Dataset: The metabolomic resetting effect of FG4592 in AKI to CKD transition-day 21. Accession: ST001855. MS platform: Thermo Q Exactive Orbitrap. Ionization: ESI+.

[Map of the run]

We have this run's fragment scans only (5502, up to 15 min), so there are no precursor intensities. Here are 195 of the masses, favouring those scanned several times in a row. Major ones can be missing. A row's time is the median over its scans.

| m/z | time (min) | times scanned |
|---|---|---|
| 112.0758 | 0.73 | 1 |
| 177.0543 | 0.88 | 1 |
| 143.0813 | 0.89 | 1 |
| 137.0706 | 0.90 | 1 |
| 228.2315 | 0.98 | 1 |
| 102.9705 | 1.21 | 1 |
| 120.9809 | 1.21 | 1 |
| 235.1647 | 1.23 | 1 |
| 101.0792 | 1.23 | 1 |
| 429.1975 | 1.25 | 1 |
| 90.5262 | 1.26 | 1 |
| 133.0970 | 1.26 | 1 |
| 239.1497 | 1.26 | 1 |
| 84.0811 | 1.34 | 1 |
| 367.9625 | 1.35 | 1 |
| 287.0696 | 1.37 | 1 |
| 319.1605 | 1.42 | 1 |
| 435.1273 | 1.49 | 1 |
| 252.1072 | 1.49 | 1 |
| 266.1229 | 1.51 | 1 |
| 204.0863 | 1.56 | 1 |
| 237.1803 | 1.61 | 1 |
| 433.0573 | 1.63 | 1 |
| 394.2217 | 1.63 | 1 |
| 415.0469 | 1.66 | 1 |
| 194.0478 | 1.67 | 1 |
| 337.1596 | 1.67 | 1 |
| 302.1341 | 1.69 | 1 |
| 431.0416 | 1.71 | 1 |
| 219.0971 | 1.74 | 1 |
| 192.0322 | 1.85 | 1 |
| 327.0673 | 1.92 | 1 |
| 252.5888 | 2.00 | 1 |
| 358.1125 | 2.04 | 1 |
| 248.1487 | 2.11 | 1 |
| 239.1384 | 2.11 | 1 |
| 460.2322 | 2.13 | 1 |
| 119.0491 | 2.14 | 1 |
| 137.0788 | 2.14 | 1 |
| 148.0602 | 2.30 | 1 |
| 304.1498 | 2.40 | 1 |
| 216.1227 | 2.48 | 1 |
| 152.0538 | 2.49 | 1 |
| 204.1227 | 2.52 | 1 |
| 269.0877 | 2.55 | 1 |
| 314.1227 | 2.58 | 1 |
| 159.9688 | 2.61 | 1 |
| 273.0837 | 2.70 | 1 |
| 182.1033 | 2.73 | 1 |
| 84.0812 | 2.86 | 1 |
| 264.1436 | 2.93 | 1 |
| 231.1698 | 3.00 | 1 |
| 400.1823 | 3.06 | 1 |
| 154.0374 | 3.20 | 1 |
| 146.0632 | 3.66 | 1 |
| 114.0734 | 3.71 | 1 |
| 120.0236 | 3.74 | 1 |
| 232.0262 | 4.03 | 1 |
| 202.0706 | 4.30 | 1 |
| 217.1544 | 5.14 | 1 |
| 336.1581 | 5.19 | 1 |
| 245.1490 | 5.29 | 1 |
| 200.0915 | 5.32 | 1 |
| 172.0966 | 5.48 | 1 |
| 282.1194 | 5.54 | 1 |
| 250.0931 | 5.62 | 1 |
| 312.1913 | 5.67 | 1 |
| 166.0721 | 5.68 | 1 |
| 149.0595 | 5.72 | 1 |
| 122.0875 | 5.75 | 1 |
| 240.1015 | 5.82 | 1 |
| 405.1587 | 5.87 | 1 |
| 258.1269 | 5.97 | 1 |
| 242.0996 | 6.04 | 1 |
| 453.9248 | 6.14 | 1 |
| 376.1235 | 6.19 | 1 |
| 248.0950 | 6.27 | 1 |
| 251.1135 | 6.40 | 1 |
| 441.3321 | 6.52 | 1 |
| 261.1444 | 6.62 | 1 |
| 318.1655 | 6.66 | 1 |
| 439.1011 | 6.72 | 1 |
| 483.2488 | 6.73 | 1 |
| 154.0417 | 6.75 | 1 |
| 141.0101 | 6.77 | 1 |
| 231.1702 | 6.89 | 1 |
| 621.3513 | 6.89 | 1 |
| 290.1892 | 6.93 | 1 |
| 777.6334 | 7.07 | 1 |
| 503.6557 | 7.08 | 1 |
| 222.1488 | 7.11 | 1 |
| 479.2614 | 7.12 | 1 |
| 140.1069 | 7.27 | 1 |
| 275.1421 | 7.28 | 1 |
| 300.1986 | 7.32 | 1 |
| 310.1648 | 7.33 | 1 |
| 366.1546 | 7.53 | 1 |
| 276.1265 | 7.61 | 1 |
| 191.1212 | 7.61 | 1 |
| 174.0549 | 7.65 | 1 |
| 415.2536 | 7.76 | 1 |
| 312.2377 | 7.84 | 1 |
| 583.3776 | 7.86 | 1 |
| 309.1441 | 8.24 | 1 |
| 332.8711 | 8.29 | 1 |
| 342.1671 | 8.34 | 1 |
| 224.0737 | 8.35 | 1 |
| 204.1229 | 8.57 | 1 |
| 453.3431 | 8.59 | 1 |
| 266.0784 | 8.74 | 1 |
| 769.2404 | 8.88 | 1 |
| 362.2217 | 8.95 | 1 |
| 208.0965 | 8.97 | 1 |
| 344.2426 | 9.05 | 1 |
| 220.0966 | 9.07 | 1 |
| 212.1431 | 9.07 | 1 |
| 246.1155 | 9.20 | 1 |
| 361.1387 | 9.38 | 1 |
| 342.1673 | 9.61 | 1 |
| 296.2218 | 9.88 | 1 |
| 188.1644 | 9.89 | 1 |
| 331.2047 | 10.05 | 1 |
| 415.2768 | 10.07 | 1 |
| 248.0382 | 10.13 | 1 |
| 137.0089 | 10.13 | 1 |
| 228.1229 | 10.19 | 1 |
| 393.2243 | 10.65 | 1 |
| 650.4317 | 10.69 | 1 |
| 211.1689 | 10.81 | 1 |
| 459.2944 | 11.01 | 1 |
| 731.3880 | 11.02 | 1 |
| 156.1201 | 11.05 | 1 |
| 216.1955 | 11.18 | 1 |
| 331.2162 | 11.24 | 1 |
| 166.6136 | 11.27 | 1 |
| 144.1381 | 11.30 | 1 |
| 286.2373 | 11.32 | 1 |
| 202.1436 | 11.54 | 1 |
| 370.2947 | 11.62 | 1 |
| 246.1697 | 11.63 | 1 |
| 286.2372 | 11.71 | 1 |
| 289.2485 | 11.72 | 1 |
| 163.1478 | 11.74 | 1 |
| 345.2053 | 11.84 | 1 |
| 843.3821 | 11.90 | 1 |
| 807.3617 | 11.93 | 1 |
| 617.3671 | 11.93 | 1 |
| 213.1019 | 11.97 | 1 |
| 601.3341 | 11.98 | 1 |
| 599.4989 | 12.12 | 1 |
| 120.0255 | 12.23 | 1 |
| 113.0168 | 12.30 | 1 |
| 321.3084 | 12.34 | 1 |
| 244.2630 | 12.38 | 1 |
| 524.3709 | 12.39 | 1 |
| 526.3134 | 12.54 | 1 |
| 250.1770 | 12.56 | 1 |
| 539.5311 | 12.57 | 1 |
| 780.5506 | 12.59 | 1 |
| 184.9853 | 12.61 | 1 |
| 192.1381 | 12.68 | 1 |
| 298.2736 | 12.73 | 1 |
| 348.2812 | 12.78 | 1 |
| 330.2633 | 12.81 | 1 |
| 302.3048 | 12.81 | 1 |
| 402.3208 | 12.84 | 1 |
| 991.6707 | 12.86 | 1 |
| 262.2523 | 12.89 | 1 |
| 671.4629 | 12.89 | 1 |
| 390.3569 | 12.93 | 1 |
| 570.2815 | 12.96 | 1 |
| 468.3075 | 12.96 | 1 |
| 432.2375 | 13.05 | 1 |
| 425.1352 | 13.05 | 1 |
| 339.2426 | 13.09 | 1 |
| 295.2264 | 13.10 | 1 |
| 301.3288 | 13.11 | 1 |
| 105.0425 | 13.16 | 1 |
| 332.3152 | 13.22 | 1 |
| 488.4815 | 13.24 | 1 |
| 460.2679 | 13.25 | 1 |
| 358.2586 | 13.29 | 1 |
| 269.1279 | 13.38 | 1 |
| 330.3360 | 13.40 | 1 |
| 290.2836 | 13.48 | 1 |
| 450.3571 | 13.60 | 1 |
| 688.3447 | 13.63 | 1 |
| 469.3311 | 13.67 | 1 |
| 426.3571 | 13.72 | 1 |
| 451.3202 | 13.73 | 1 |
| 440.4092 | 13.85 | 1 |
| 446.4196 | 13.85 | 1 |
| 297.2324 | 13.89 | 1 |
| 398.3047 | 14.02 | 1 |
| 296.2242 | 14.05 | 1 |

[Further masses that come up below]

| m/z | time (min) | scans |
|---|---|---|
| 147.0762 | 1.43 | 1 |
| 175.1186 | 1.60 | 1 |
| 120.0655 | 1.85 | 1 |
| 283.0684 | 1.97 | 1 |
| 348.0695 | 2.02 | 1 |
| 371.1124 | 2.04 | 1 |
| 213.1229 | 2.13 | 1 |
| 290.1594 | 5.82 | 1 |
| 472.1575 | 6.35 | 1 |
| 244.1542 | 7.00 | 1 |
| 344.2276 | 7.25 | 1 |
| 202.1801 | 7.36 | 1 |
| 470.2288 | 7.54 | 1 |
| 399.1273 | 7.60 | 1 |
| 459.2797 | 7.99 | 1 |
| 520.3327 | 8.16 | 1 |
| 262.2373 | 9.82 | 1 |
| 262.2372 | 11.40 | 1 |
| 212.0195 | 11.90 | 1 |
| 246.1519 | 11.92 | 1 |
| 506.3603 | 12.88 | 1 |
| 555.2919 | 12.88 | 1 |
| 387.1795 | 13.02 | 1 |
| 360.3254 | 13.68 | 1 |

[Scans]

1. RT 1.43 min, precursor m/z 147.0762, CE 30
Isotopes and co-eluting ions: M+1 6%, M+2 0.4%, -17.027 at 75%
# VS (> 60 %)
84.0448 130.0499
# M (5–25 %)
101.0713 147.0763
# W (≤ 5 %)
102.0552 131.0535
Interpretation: Level 2: Glutamine | C5H10N2O3 | [M+H]+ | NC(=O)CCC(N)C(=O)O.
Peaks: m/z 147.0763 precursor; m/z 130.0499 C5H8NO3+ (loss of NH3); m/z 102.0552 C4H8NO2+ (loss of CH3NO); m/z 101.0713 C4H9N2O+ (loss of CH2O2); m/z 84.0448 C4H6NO+ (loss of CH5NO2)

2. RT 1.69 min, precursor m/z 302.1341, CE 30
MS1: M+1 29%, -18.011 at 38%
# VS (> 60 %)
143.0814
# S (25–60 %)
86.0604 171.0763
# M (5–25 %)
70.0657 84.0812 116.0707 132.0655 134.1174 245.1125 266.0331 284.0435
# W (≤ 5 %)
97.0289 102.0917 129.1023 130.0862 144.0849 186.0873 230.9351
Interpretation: Tentatively NCC(=O)N1CC(O)CC1C(=O)N1CC(O)CC1C(=O)O or a related isomer (C12H19N3O6, [M+H]+).
Peaks: m/z 186.0873 C7H12N3O3+; m/z 171.0763 C7H11N2O3+; m/z 143.0814 C6H11N2O2+; m/z 134.1174 C6H16NO2+; m/z 132.0655 C5H10NO3+; m/z 129.1023 C6H13N2O+; m/z 116.0707 C5H10NO2+; m/z 86.0604 C4H8NO+; m/z 84.0812 C5H10N+; m/z 70.0657 C4H8N+

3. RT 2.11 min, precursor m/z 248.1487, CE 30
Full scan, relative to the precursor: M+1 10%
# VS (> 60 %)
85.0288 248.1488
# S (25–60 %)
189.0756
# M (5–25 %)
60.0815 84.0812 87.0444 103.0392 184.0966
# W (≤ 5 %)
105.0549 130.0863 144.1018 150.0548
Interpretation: Fragments are those of a acylcarnitine. Mass fits CAR 4:0;O, C11H21NO5, as [M+H]+. The places of the oxygens and of any double bond are not determined.
Peaks: m/z 248.1488 precursor; m/z 189.0756 C8H13O5+ (loss of C3H9N); m/z 184.0966 C9H14NO3+; m/z 103.0392 C4H7O3+; m/z 87.0444 C4H7O2+; m/z 85.0288 C4H5O2+; m/z 84.0812 C5H10N+; m/z 60.0815 C3H10N+

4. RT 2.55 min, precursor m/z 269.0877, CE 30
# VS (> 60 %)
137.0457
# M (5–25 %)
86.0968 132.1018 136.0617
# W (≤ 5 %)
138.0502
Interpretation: Tentatively Inosine, O=c1nc[nH]c2c1ncn2C1OC(CO)C(O)C1O (C10H12N4O5, [M+H]+).
Ranked candidates for C10H12N4O5 [M+H]+: Inosine, O=c1nc[nH]c2c1ncn2C1OC(CO)C(O)C1O 58%; something else 42%
Peaks: m/z 137.0457 C5H5N4O+

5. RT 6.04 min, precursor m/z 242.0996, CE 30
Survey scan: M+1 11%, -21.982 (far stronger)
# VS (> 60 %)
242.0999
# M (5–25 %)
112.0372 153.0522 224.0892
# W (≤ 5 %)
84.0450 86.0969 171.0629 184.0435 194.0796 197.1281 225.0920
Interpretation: [M+Na]+, C9H17NO5, CC(C)(CO)C(O)C(=O)NCCC(=O)O, pantothenic acid [level 2].
Peaks: m/z 242.0999 precursor; m/z 224.0892 C9H15NNaO4+ (loss of H2O); m/z 194.0796 C8H13NNaO3+ (loss of CH4O2); m/z 171.0629 C6H12NaO4+ (loss of C3H5NO); m/z 153.0522 C6H10NaO3+ (loss of C3H7NO2); m/z 112.0372 C3H7NNaO2+

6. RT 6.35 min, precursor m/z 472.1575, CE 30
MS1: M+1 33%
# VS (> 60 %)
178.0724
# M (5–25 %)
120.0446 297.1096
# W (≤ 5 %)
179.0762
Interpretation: Tentatively 10-Formyldihydrofolate, Nc1nc2c(c(=O)[nH]1)N=C(CN(C=O)c1ccc(C(=O)NC(CCC(=O)O)C(=O)O)cc1)CN2 (C20H21N7O7, [M+H]+).
Ranked candidates for C20H21N7O7 [M+H]+: 10-Formyldihydrofolate, Nc1nc2c(c(=O)[nH]1)N=C(CN(C=O)c1ccc(C(=O)NC(CCC(=O)O)C(=O)O)cc1)CN2 58%; Nc1nc2c(c(=O)[nH]1)N=C(CNc1ccc(C(=O)NC(CCC(=O)OC=O)C(=O)O)cc1)CN2 5%; something else 37%
Peaks: m/z 178.0724 C7H8N5O+; m/z 120.0446 C7H6NO+

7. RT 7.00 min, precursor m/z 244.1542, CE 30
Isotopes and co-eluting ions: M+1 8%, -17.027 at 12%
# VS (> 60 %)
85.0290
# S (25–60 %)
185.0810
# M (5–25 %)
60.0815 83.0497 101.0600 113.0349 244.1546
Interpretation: [M]+ of CAR 5:1, C12H22NO4; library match, given at the level the spectrum supports.
Peaks: m/z 244.1546 precursor; m/z 185.0810 C9H13O4+ (loss of C3H9N); m/z 101.0600 C5H9O2+; m/z 85.0290 C4H5O2+; m/z 83.0497 C5H7O+; m/z 60.0815 C3H10N+

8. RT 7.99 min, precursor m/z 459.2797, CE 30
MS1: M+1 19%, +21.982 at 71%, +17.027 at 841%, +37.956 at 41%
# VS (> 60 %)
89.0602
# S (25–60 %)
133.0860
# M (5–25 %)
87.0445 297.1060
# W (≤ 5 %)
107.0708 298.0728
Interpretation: [M+H]+ of C20H42O11, probably decaethylene glycol, OCCOCCOCCOCCOCCOCCOCCOCCOCCOCCO.
Ranked candidates for C20H42O11 [M+H]+: decaethylene glycol, OCCOCCOCCOCCOCCOCCOCCOCCOCCOCCO 89%; something else 11%
Peaks: m/z 133.0860 C6H13O3+ (piece *CCOCCOCCO); m/z 107.0708 C4H11O3+ (piece *OCCOCCO); m/z 89.0602 C4H9O2+ (piece *CCOCCO); m/z 87.0445 C4H7O2+

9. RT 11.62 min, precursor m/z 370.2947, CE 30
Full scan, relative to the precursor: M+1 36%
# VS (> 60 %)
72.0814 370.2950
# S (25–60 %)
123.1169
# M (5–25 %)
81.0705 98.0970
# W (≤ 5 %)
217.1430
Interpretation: Methyl 1,2,2,6,6-pentamethyl-4-piperidinyl sebacate, C21H39NO4, [M+H]+, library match (level 2). SMILES COC(=O)CCCCCCCCC(=O)OC1CC(C)(C)N(C)C(C)(C)C1.
Peaks: m/z 370.2950 precursor; m/z 123.1169 C9H15+; m/z 98.0970 C6H12N+; m/z 81.0705 C6H9+; m/z 72.0814 C4H10N+

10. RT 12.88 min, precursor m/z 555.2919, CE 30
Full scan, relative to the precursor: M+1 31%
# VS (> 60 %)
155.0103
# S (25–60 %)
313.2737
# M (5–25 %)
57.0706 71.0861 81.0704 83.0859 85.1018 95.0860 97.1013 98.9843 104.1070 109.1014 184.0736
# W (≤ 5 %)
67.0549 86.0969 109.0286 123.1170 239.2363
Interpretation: Likely the lipid LPI 16:0 (C25H49O12P, [M+H-H2O]+).
Peaks: m/z 313.2737 C19H37O3+; m/z 155.0103 C3H8O5P+; m/z 123.1170 C9H15+; m/z 109.1014 C8H13+; m/z 109.0286 C6H5O2+; m/z 98.9843 H4O4P+; m/z 97.1013 C7H13+; m/z 95.0860 C7H11+; m/z 85.1018 C6H13+; m/z 83.0859 C6H11+; m/z 81.0704 C6H9+; m/z 71.0861 C5H11+; m/z 57.0706 C4H9+

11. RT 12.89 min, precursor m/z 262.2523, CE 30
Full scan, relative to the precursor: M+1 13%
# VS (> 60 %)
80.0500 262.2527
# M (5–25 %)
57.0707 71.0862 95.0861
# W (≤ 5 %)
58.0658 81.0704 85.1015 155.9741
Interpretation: Tentatively 1-tridecylpyridin-1-ium, CCCCCCCCCCCCC[n+]1ccccc1 or a related isomer (C18H32N, [M]+).
Peaks: m/z 262.2527 precursor; m/z 95.0861 C7H11+; m/z 85.1015 C6H13+; m/z 80.0500 C5H6N+; m/z 71.0862 C5H11+; m/z 58.0658 C3H8N+; m/z 57.0707 C4H9+

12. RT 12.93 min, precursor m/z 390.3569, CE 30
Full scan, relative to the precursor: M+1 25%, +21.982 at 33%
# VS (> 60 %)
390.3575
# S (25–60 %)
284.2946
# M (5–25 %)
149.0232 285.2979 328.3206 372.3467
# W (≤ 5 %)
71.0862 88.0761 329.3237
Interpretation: Tentatively CCCCCCCCCCCCCCN(CCOCCO)CCOCCO or a related isomer (C22H47NO4, [M+H]+).
Peaks: m/z 390.3575 precursor; m/z 372.3467 C22H46NO3+ (loss of H2O); m/z 328.3206 C20H42NO2+ (loss of C2H6O2); m/z 284.2946 C18H38NO+

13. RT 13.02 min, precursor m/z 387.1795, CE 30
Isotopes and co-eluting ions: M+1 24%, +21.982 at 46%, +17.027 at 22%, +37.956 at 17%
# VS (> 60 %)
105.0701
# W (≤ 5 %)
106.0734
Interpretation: Tentatively Cc1ccc(C2OC3COC(c4ccc(C)cc4)OC3C(C(O)CO)O2)cc1 (C22H26O6, [M+H]+).
Ranked candidates for C22H26O6 [M+H]+: Cc1ccc(C2OC3COC(c4ccc(C)cc4)OC3C(C(O)CO)O2)cc1 51%; Cc1ccc(C2OCC(C3OC(c4ccc(C)cc4)OC3C(O)CO)O2)cc1 5%; Cc1ccc(C2OCC(C(O)C(O)C3COC(c4ccc(C)cc4)O3)O2)cc1 4%; something else 40%
Peaks: m/z 105.0701 C8H9+

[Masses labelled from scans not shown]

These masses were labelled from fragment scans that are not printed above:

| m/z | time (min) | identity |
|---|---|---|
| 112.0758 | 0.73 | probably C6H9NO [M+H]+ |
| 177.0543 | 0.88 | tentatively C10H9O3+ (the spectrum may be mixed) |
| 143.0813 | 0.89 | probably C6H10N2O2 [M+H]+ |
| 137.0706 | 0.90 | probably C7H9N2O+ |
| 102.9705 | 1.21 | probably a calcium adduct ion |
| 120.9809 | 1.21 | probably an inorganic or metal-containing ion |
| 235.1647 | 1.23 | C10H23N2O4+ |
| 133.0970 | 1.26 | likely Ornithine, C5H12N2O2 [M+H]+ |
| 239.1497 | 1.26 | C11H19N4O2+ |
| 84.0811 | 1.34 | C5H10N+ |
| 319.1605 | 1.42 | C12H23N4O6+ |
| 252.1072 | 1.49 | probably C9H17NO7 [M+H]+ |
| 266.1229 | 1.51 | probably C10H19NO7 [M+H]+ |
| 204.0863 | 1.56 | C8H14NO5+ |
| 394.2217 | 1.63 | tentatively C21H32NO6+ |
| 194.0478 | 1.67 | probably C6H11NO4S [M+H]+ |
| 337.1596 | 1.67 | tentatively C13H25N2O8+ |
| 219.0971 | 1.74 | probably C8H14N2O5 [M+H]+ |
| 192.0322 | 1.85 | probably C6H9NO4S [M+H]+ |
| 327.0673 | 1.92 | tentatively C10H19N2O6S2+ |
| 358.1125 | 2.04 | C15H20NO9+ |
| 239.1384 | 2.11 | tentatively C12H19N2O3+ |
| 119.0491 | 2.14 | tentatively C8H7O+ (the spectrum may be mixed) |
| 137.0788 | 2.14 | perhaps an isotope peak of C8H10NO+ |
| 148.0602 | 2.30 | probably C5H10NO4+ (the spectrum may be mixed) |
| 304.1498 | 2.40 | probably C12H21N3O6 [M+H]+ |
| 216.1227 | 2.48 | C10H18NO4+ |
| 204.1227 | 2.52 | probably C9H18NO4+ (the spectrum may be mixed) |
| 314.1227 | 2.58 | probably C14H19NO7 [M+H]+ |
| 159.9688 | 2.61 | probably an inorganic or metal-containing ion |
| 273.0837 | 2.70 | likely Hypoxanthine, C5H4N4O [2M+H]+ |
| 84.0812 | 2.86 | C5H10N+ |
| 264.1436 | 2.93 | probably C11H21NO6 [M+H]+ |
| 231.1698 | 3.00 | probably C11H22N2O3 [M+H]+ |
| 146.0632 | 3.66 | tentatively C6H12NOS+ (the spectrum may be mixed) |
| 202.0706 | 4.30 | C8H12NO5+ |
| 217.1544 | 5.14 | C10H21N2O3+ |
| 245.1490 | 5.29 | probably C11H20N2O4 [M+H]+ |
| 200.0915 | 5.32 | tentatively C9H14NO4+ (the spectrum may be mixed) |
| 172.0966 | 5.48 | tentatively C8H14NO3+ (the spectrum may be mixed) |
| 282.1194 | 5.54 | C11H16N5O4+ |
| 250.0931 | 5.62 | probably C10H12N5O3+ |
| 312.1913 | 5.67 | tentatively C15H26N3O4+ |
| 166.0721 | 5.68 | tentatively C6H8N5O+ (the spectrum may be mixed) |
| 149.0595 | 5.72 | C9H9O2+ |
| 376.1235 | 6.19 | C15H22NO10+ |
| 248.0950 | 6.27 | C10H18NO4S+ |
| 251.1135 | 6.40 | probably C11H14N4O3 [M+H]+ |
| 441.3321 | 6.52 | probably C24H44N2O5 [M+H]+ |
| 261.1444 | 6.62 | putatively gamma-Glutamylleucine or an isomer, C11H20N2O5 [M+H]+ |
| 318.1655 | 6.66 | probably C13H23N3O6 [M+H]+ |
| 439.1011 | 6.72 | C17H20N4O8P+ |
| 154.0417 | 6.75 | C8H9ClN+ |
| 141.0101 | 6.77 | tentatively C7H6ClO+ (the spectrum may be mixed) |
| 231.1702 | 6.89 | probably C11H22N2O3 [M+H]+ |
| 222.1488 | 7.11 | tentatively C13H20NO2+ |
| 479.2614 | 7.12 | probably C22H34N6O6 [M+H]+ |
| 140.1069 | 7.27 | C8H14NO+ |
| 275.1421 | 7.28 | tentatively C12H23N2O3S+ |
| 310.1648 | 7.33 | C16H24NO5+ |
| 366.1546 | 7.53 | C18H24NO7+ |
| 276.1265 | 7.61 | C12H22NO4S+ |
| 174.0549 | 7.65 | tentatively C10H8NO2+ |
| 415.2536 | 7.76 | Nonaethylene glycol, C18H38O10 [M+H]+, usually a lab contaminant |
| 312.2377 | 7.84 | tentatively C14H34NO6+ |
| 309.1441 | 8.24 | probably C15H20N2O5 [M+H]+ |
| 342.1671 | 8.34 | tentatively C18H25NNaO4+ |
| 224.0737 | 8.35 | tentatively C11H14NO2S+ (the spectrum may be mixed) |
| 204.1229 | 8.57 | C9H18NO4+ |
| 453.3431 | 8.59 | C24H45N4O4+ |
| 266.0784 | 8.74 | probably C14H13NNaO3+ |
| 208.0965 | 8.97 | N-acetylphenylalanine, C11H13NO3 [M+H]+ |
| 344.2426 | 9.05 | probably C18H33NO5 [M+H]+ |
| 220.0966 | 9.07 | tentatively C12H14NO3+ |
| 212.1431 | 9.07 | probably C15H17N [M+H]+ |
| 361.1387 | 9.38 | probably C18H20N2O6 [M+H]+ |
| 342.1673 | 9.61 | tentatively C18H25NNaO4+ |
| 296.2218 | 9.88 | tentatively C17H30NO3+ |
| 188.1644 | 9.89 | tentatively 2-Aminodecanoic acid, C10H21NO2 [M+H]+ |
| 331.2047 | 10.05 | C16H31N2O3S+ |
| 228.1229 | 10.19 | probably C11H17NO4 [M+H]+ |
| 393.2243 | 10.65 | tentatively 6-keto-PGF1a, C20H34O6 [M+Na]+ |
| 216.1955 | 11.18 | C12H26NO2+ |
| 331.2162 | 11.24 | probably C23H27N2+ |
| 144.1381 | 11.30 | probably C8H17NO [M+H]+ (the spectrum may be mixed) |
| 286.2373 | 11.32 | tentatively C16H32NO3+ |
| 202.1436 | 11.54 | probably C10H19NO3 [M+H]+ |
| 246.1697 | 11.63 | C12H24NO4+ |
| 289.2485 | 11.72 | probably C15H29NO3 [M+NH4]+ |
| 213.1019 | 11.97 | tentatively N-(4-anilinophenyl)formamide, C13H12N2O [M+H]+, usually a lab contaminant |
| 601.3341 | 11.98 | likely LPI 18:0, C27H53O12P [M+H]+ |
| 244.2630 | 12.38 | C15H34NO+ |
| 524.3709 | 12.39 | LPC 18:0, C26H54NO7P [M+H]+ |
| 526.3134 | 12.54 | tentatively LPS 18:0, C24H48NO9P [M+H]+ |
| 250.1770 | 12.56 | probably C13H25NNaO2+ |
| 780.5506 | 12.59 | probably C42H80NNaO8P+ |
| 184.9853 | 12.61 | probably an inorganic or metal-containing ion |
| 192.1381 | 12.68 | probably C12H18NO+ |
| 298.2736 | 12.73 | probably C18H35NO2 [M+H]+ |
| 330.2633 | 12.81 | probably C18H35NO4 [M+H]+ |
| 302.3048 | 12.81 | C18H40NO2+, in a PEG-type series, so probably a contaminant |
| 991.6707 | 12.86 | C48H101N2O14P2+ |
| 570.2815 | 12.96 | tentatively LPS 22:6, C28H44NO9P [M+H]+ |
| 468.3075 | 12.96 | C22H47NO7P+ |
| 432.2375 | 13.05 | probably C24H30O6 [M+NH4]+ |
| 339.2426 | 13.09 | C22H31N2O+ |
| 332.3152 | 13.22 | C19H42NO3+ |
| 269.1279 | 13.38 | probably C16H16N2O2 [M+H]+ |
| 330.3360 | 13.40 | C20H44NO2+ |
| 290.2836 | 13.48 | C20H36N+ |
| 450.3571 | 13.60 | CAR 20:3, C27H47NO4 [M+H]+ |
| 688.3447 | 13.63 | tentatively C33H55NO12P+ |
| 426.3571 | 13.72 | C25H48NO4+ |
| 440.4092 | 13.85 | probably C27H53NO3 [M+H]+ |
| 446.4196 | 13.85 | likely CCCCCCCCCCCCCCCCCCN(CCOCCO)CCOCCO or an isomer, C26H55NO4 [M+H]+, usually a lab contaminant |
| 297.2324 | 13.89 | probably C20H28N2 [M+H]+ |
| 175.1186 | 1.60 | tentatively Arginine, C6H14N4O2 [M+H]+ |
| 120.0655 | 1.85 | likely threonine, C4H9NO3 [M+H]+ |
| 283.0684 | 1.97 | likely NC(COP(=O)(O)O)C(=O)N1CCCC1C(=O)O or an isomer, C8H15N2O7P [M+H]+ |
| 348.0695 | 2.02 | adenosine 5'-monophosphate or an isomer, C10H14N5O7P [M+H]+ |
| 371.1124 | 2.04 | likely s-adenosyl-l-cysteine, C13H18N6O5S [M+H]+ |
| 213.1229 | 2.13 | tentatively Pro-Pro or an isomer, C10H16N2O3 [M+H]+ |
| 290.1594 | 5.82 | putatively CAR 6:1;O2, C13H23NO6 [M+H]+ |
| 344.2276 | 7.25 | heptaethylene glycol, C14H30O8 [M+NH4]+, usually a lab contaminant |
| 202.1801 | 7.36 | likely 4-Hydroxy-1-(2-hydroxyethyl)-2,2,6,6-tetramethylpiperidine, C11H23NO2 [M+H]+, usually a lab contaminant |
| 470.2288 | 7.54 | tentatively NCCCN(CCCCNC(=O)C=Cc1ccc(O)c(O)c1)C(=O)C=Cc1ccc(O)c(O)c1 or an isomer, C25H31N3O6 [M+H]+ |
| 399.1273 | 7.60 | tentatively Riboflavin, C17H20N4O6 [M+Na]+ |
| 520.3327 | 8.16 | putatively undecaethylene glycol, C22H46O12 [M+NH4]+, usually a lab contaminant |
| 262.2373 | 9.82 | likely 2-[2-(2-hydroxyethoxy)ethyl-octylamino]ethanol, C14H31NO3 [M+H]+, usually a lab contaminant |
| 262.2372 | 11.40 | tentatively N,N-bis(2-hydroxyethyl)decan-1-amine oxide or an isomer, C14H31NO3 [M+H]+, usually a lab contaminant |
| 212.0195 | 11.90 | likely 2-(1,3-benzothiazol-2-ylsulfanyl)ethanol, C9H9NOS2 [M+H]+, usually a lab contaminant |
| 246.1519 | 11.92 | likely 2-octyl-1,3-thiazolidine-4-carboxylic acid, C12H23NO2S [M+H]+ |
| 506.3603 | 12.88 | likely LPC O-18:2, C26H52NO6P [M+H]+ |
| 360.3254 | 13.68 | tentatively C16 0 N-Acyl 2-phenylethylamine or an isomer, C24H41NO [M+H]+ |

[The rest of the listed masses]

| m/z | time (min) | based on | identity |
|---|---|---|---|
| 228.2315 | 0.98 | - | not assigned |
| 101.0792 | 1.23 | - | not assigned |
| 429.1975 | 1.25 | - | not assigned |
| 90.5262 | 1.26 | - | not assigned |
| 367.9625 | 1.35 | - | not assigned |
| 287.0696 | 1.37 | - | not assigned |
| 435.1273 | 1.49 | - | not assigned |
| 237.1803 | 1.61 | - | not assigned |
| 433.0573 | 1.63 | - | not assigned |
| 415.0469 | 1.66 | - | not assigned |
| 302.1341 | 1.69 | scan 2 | tentatively NCC(=O)N1CC(O)CC1C(=O)N1CC(O)CC1C(=O)O or an isomer, C12H19N3O6 [M+H]+ |
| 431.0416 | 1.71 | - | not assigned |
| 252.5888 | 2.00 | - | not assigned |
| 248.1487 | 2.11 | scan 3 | CAR 4:0;O, C11H21NO5 [M+H]+ |
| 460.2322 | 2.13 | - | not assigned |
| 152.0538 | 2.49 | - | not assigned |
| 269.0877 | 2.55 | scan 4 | tentatively Inosine, C10H12N4O5 [M+H]+ |
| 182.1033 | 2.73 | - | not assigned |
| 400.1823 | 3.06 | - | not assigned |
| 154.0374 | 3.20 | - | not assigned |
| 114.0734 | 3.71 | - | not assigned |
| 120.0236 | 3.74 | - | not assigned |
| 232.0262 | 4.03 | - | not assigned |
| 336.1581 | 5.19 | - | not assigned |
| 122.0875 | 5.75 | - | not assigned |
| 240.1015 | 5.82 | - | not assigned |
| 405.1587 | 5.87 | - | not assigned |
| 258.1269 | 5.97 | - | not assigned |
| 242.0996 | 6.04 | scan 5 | putatively pantothenic acid, C9H17NO5 [M+Na]+ |
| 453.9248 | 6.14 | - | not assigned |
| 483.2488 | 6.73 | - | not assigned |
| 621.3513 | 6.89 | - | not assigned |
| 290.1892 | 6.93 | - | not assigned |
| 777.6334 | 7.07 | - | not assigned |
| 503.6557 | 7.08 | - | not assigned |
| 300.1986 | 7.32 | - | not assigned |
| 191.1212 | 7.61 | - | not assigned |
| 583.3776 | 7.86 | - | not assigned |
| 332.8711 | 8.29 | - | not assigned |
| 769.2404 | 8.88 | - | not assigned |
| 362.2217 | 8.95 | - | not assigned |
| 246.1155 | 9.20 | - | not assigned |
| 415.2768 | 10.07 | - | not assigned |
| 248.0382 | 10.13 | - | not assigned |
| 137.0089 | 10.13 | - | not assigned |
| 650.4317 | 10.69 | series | likely an ethoxylated polymer, one of a series 44.026 Da apart in neutral mass |
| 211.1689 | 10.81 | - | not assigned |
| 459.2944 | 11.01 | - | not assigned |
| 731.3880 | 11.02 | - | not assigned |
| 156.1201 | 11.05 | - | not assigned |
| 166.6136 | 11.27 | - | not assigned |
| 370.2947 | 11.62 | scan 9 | putatively Methyl 1,2,2,6,6-pentamethyl-4-piperidinyl sebacate, C21H39NO4 [M+H]+, usually a lab contaminant |
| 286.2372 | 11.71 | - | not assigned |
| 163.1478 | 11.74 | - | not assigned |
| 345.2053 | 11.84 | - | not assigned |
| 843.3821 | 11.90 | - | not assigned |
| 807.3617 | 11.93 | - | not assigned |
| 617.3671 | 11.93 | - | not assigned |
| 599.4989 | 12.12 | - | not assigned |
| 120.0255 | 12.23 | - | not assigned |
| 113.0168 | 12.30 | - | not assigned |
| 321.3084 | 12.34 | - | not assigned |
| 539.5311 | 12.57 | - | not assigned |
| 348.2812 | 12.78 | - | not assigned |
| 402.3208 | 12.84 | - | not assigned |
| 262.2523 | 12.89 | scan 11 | tentatively 1-tridecylpyridin-1-ium or an isomer, C18H32N [M]+ |
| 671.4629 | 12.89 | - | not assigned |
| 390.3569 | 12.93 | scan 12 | tentatively CCCCCCCCCCCCCCN(CCOCCO)CCOCCO or an isomer, C22H47NO4 [M+H]+, usually a lab contaminant |
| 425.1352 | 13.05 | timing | probably [M+K]+ of the molecule that gives 387.1795 (C22H26O6) |
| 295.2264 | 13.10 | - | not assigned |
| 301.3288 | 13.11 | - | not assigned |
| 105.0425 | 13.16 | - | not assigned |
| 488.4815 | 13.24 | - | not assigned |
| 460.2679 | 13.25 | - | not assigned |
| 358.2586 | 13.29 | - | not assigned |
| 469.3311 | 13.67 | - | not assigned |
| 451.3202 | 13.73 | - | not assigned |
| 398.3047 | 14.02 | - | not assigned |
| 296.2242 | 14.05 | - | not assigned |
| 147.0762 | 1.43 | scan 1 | putatively Glutamine, C5H10N2O3 [M+H]+ |
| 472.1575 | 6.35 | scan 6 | tentatively 10-Formyldihydrofolate, C20H21N7O7 [M+H]+ |
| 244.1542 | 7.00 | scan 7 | putatively CAR 5:1, C12H22NO4 [M]+ |
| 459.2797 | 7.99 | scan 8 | likely decaethylene glycol, C20H42O11 [M+H]+, usually a lab contaminant |
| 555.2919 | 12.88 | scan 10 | likely LPI 16:0, C25H49O12P [M+H-H2O]+ |
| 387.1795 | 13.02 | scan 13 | tentatively Cc1ccc(C2OC3COC(c4ccc(C)cc4)OC3C(C(O)CO)O2)cc1, C22H26O6 [M+H]+ |

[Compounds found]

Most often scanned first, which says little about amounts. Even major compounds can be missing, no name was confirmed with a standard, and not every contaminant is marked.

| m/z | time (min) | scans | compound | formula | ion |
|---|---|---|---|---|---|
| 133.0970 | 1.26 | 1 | likely Ornithine | C5H12N2O2 | [M+H]+ |
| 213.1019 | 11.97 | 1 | tentatively N-(4-anilinophenyl)formamide, usually a lab contaminant | C13H12N2O | [M+H]+ |
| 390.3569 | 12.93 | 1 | tentatively CCCCCCCCCCCCCCN(CCOCCO)CCOCCO or an isomer, usually a lab contaminant | C22H47NO4 | [M+H]+ |
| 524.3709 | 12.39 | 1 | LPC 18:0 | C26H54NO7P | [M+H]+ |
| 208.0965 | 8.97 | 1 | N-acetylphenylalanine | C11H13NO3 | [M+H]+ |
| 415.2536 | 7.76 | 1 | Nonaethylene glycol, usually a lab contaminant | C18H38O10 | [M+H]+ |
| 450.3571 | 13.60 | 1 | CAR 20:3 | C27H47NO4 | [M+H]+ |
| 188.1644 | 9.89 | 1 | tentatively 2-Aminodecanoic acid | C10H21NO2 | [M+H]+ |
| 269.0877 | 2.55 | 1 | tentatively Inosine | C10H12N4O5 | [M+H]+ |
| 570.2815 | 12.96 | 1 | tentatively LPS 22:6 | C28H44NO9P | [M+H]+ |
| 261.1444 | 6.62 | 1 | putatively gamma-Glutamylleucine or an isomer | C11H20N2O5 | [M+H]+ |
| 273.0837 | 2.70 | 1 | likely Hypoxanthine | C5H4N4O | [2M+H]+ |
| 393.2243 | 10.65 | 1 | tentatively 6-keto-PGF1a | C20H34O6 | [M+Na]+ |
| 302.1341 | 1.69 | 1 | tentatively NCC(=O)N1CC(O)CC1C(=O)N1CC(O)CC1C(=O)O or an isomer | C12H19N3O6 | [M+H]+ |
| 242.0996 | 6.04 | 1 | putatively pantothenic acid | C9H17NO5 | [M+Na]+ |
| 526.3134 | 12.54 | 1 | tentatively LPS 18:0 | C24H48NO9P | [M+H]+ |
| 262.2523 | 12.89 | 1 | tentatively 1-tridecylpyridin-1-ium or an isomer | C18H32N | [M]+ |
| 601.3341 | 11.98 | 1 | likely LPI 18:0 | C27H53O12P | [M+H]+ |
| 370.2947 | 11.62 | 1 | putatively Methyl 1,2,2,6,6-pentamethyl-4-piperidinyl sebacate, usually a lab contaminant | C21H39NO4 | [M+H]+ |
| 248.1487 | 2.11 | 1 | CAR 4:0;O | C11H21NO5 | [M+H]+ |
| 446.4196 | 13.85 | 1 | likely CCCCCCCCCCCCCCCCCCN(CCOCCO)CCOCCO or an isomer, usually a lab contaminant | C26H55NO4 | [M+H]+ |
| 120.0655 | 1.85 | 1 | likely threonine | C4H9NO3 | [M+H]+ |
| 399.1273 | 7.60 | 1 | tentatively Riboflavin | C17H20N4O6 | [M+Na]+ |
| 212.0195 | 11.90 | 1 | likely 2-(1,3-benzothiazol-2-ylsulfanyl)ethanol, usually a lab contaminant | C9H9NOS2 | [M+H]+ |
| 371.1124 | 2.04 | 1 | likely s-adenosyl-l-cysteine | C13H18N6O5S | [M+H]+ |
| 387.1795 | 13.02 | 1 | tentatively Cc1ccc(C2OC3COC(c4ccc(C)cc4)OC3C(C(O)CO)O2)cc1 | C22H26O6 | [M+H]+ |
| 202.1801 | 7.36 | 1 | likely 4-Hydroxy-1-(2-hydroxyethyl)-2,2,6,6-tetramethylpiperidine, usually a lab contaminant | C11H23NO2 | [M+H]+ |
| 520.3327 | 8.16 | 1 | putatively undecaethylene glycol, usually a lab contaminant | C22H46O12 | [M+NH4]+ |
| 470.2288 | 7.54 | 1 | tentatively NCCCN(CCCCNC(=O)C=Cc1ccc(O)c(O)c1)C(=O)C=Cc1ccc(O)c(O)c1 or an isomer | C25H31N3O6 | [M+H]+ |
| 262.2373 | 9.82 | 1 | likely 2-[2-(2-hydroxyethoxy)ethyl-octylamino]ethanol, usually a lab contaminant | C14H31NO3 | [M+H]+ |
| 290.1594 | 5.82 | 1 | putatively CAR 6:1;O2 | C13H23NO6 | [M+H]+ |
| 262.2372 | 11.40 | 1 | tentatively N,N-bis(2-hydroxyethyl)decan-1-amine oxide or an isomer, usually a lab contaminant | C14H31NO3 | [M+H]+ |
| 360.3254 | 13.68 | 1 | tentatively C16 0 N-Acyl 2-phenylethylamine or an isomer | C24H41NO | [M+H]+ |
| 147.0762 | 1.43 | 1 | putatively Glutamine | C5H10N2O3 | [M+H]+ |
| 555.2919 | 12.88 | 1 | likely LPI 16:0 | C25H49O12P | [M+H-H2O]+ |
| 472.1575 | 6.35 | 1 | tentatively 10-Formyldihydrofolate | C20H21N7O7 | [M+H]+ |
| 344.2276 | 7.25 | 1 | heptaethylene glycol, usually a lab contaminant | C14H30O8 | [M+NH4]+ |
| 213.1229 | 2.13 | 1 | tentatively Pro-Pro or an isomer | C10H16N2O3 | [M+H]+ |
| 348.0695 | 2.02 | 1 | adenosine 5'-monophosphate or an isomer | C10H14N5O7P | [M+H]+ |
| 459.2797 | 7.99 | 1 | likely decaethylene glycol, usually a lab contaminant | C20H42O11 | [M+H]+ |
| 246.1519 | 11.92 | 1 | likely 2-octyl-1,3-thiazolidine-4-carboxylic acid | C12H23NO2S | [M+H]+ |
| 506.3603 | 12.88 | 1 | likely LPC O-18:2 | C26H52NO6P | [M+H]+ |
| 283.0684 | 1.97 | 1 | likely NC(COP(=O)(O)O)C(=O)N1CCCC1C(=O)O or an isomer | C8H15N2O7P | [M+H]+ |
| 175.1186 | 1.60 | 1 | tentatively Arginine | C6H14N4O2 | [M+H]+ |
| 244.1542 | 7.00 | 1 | putatively CAR 5:1 | C12H22NO4 | [M]+ |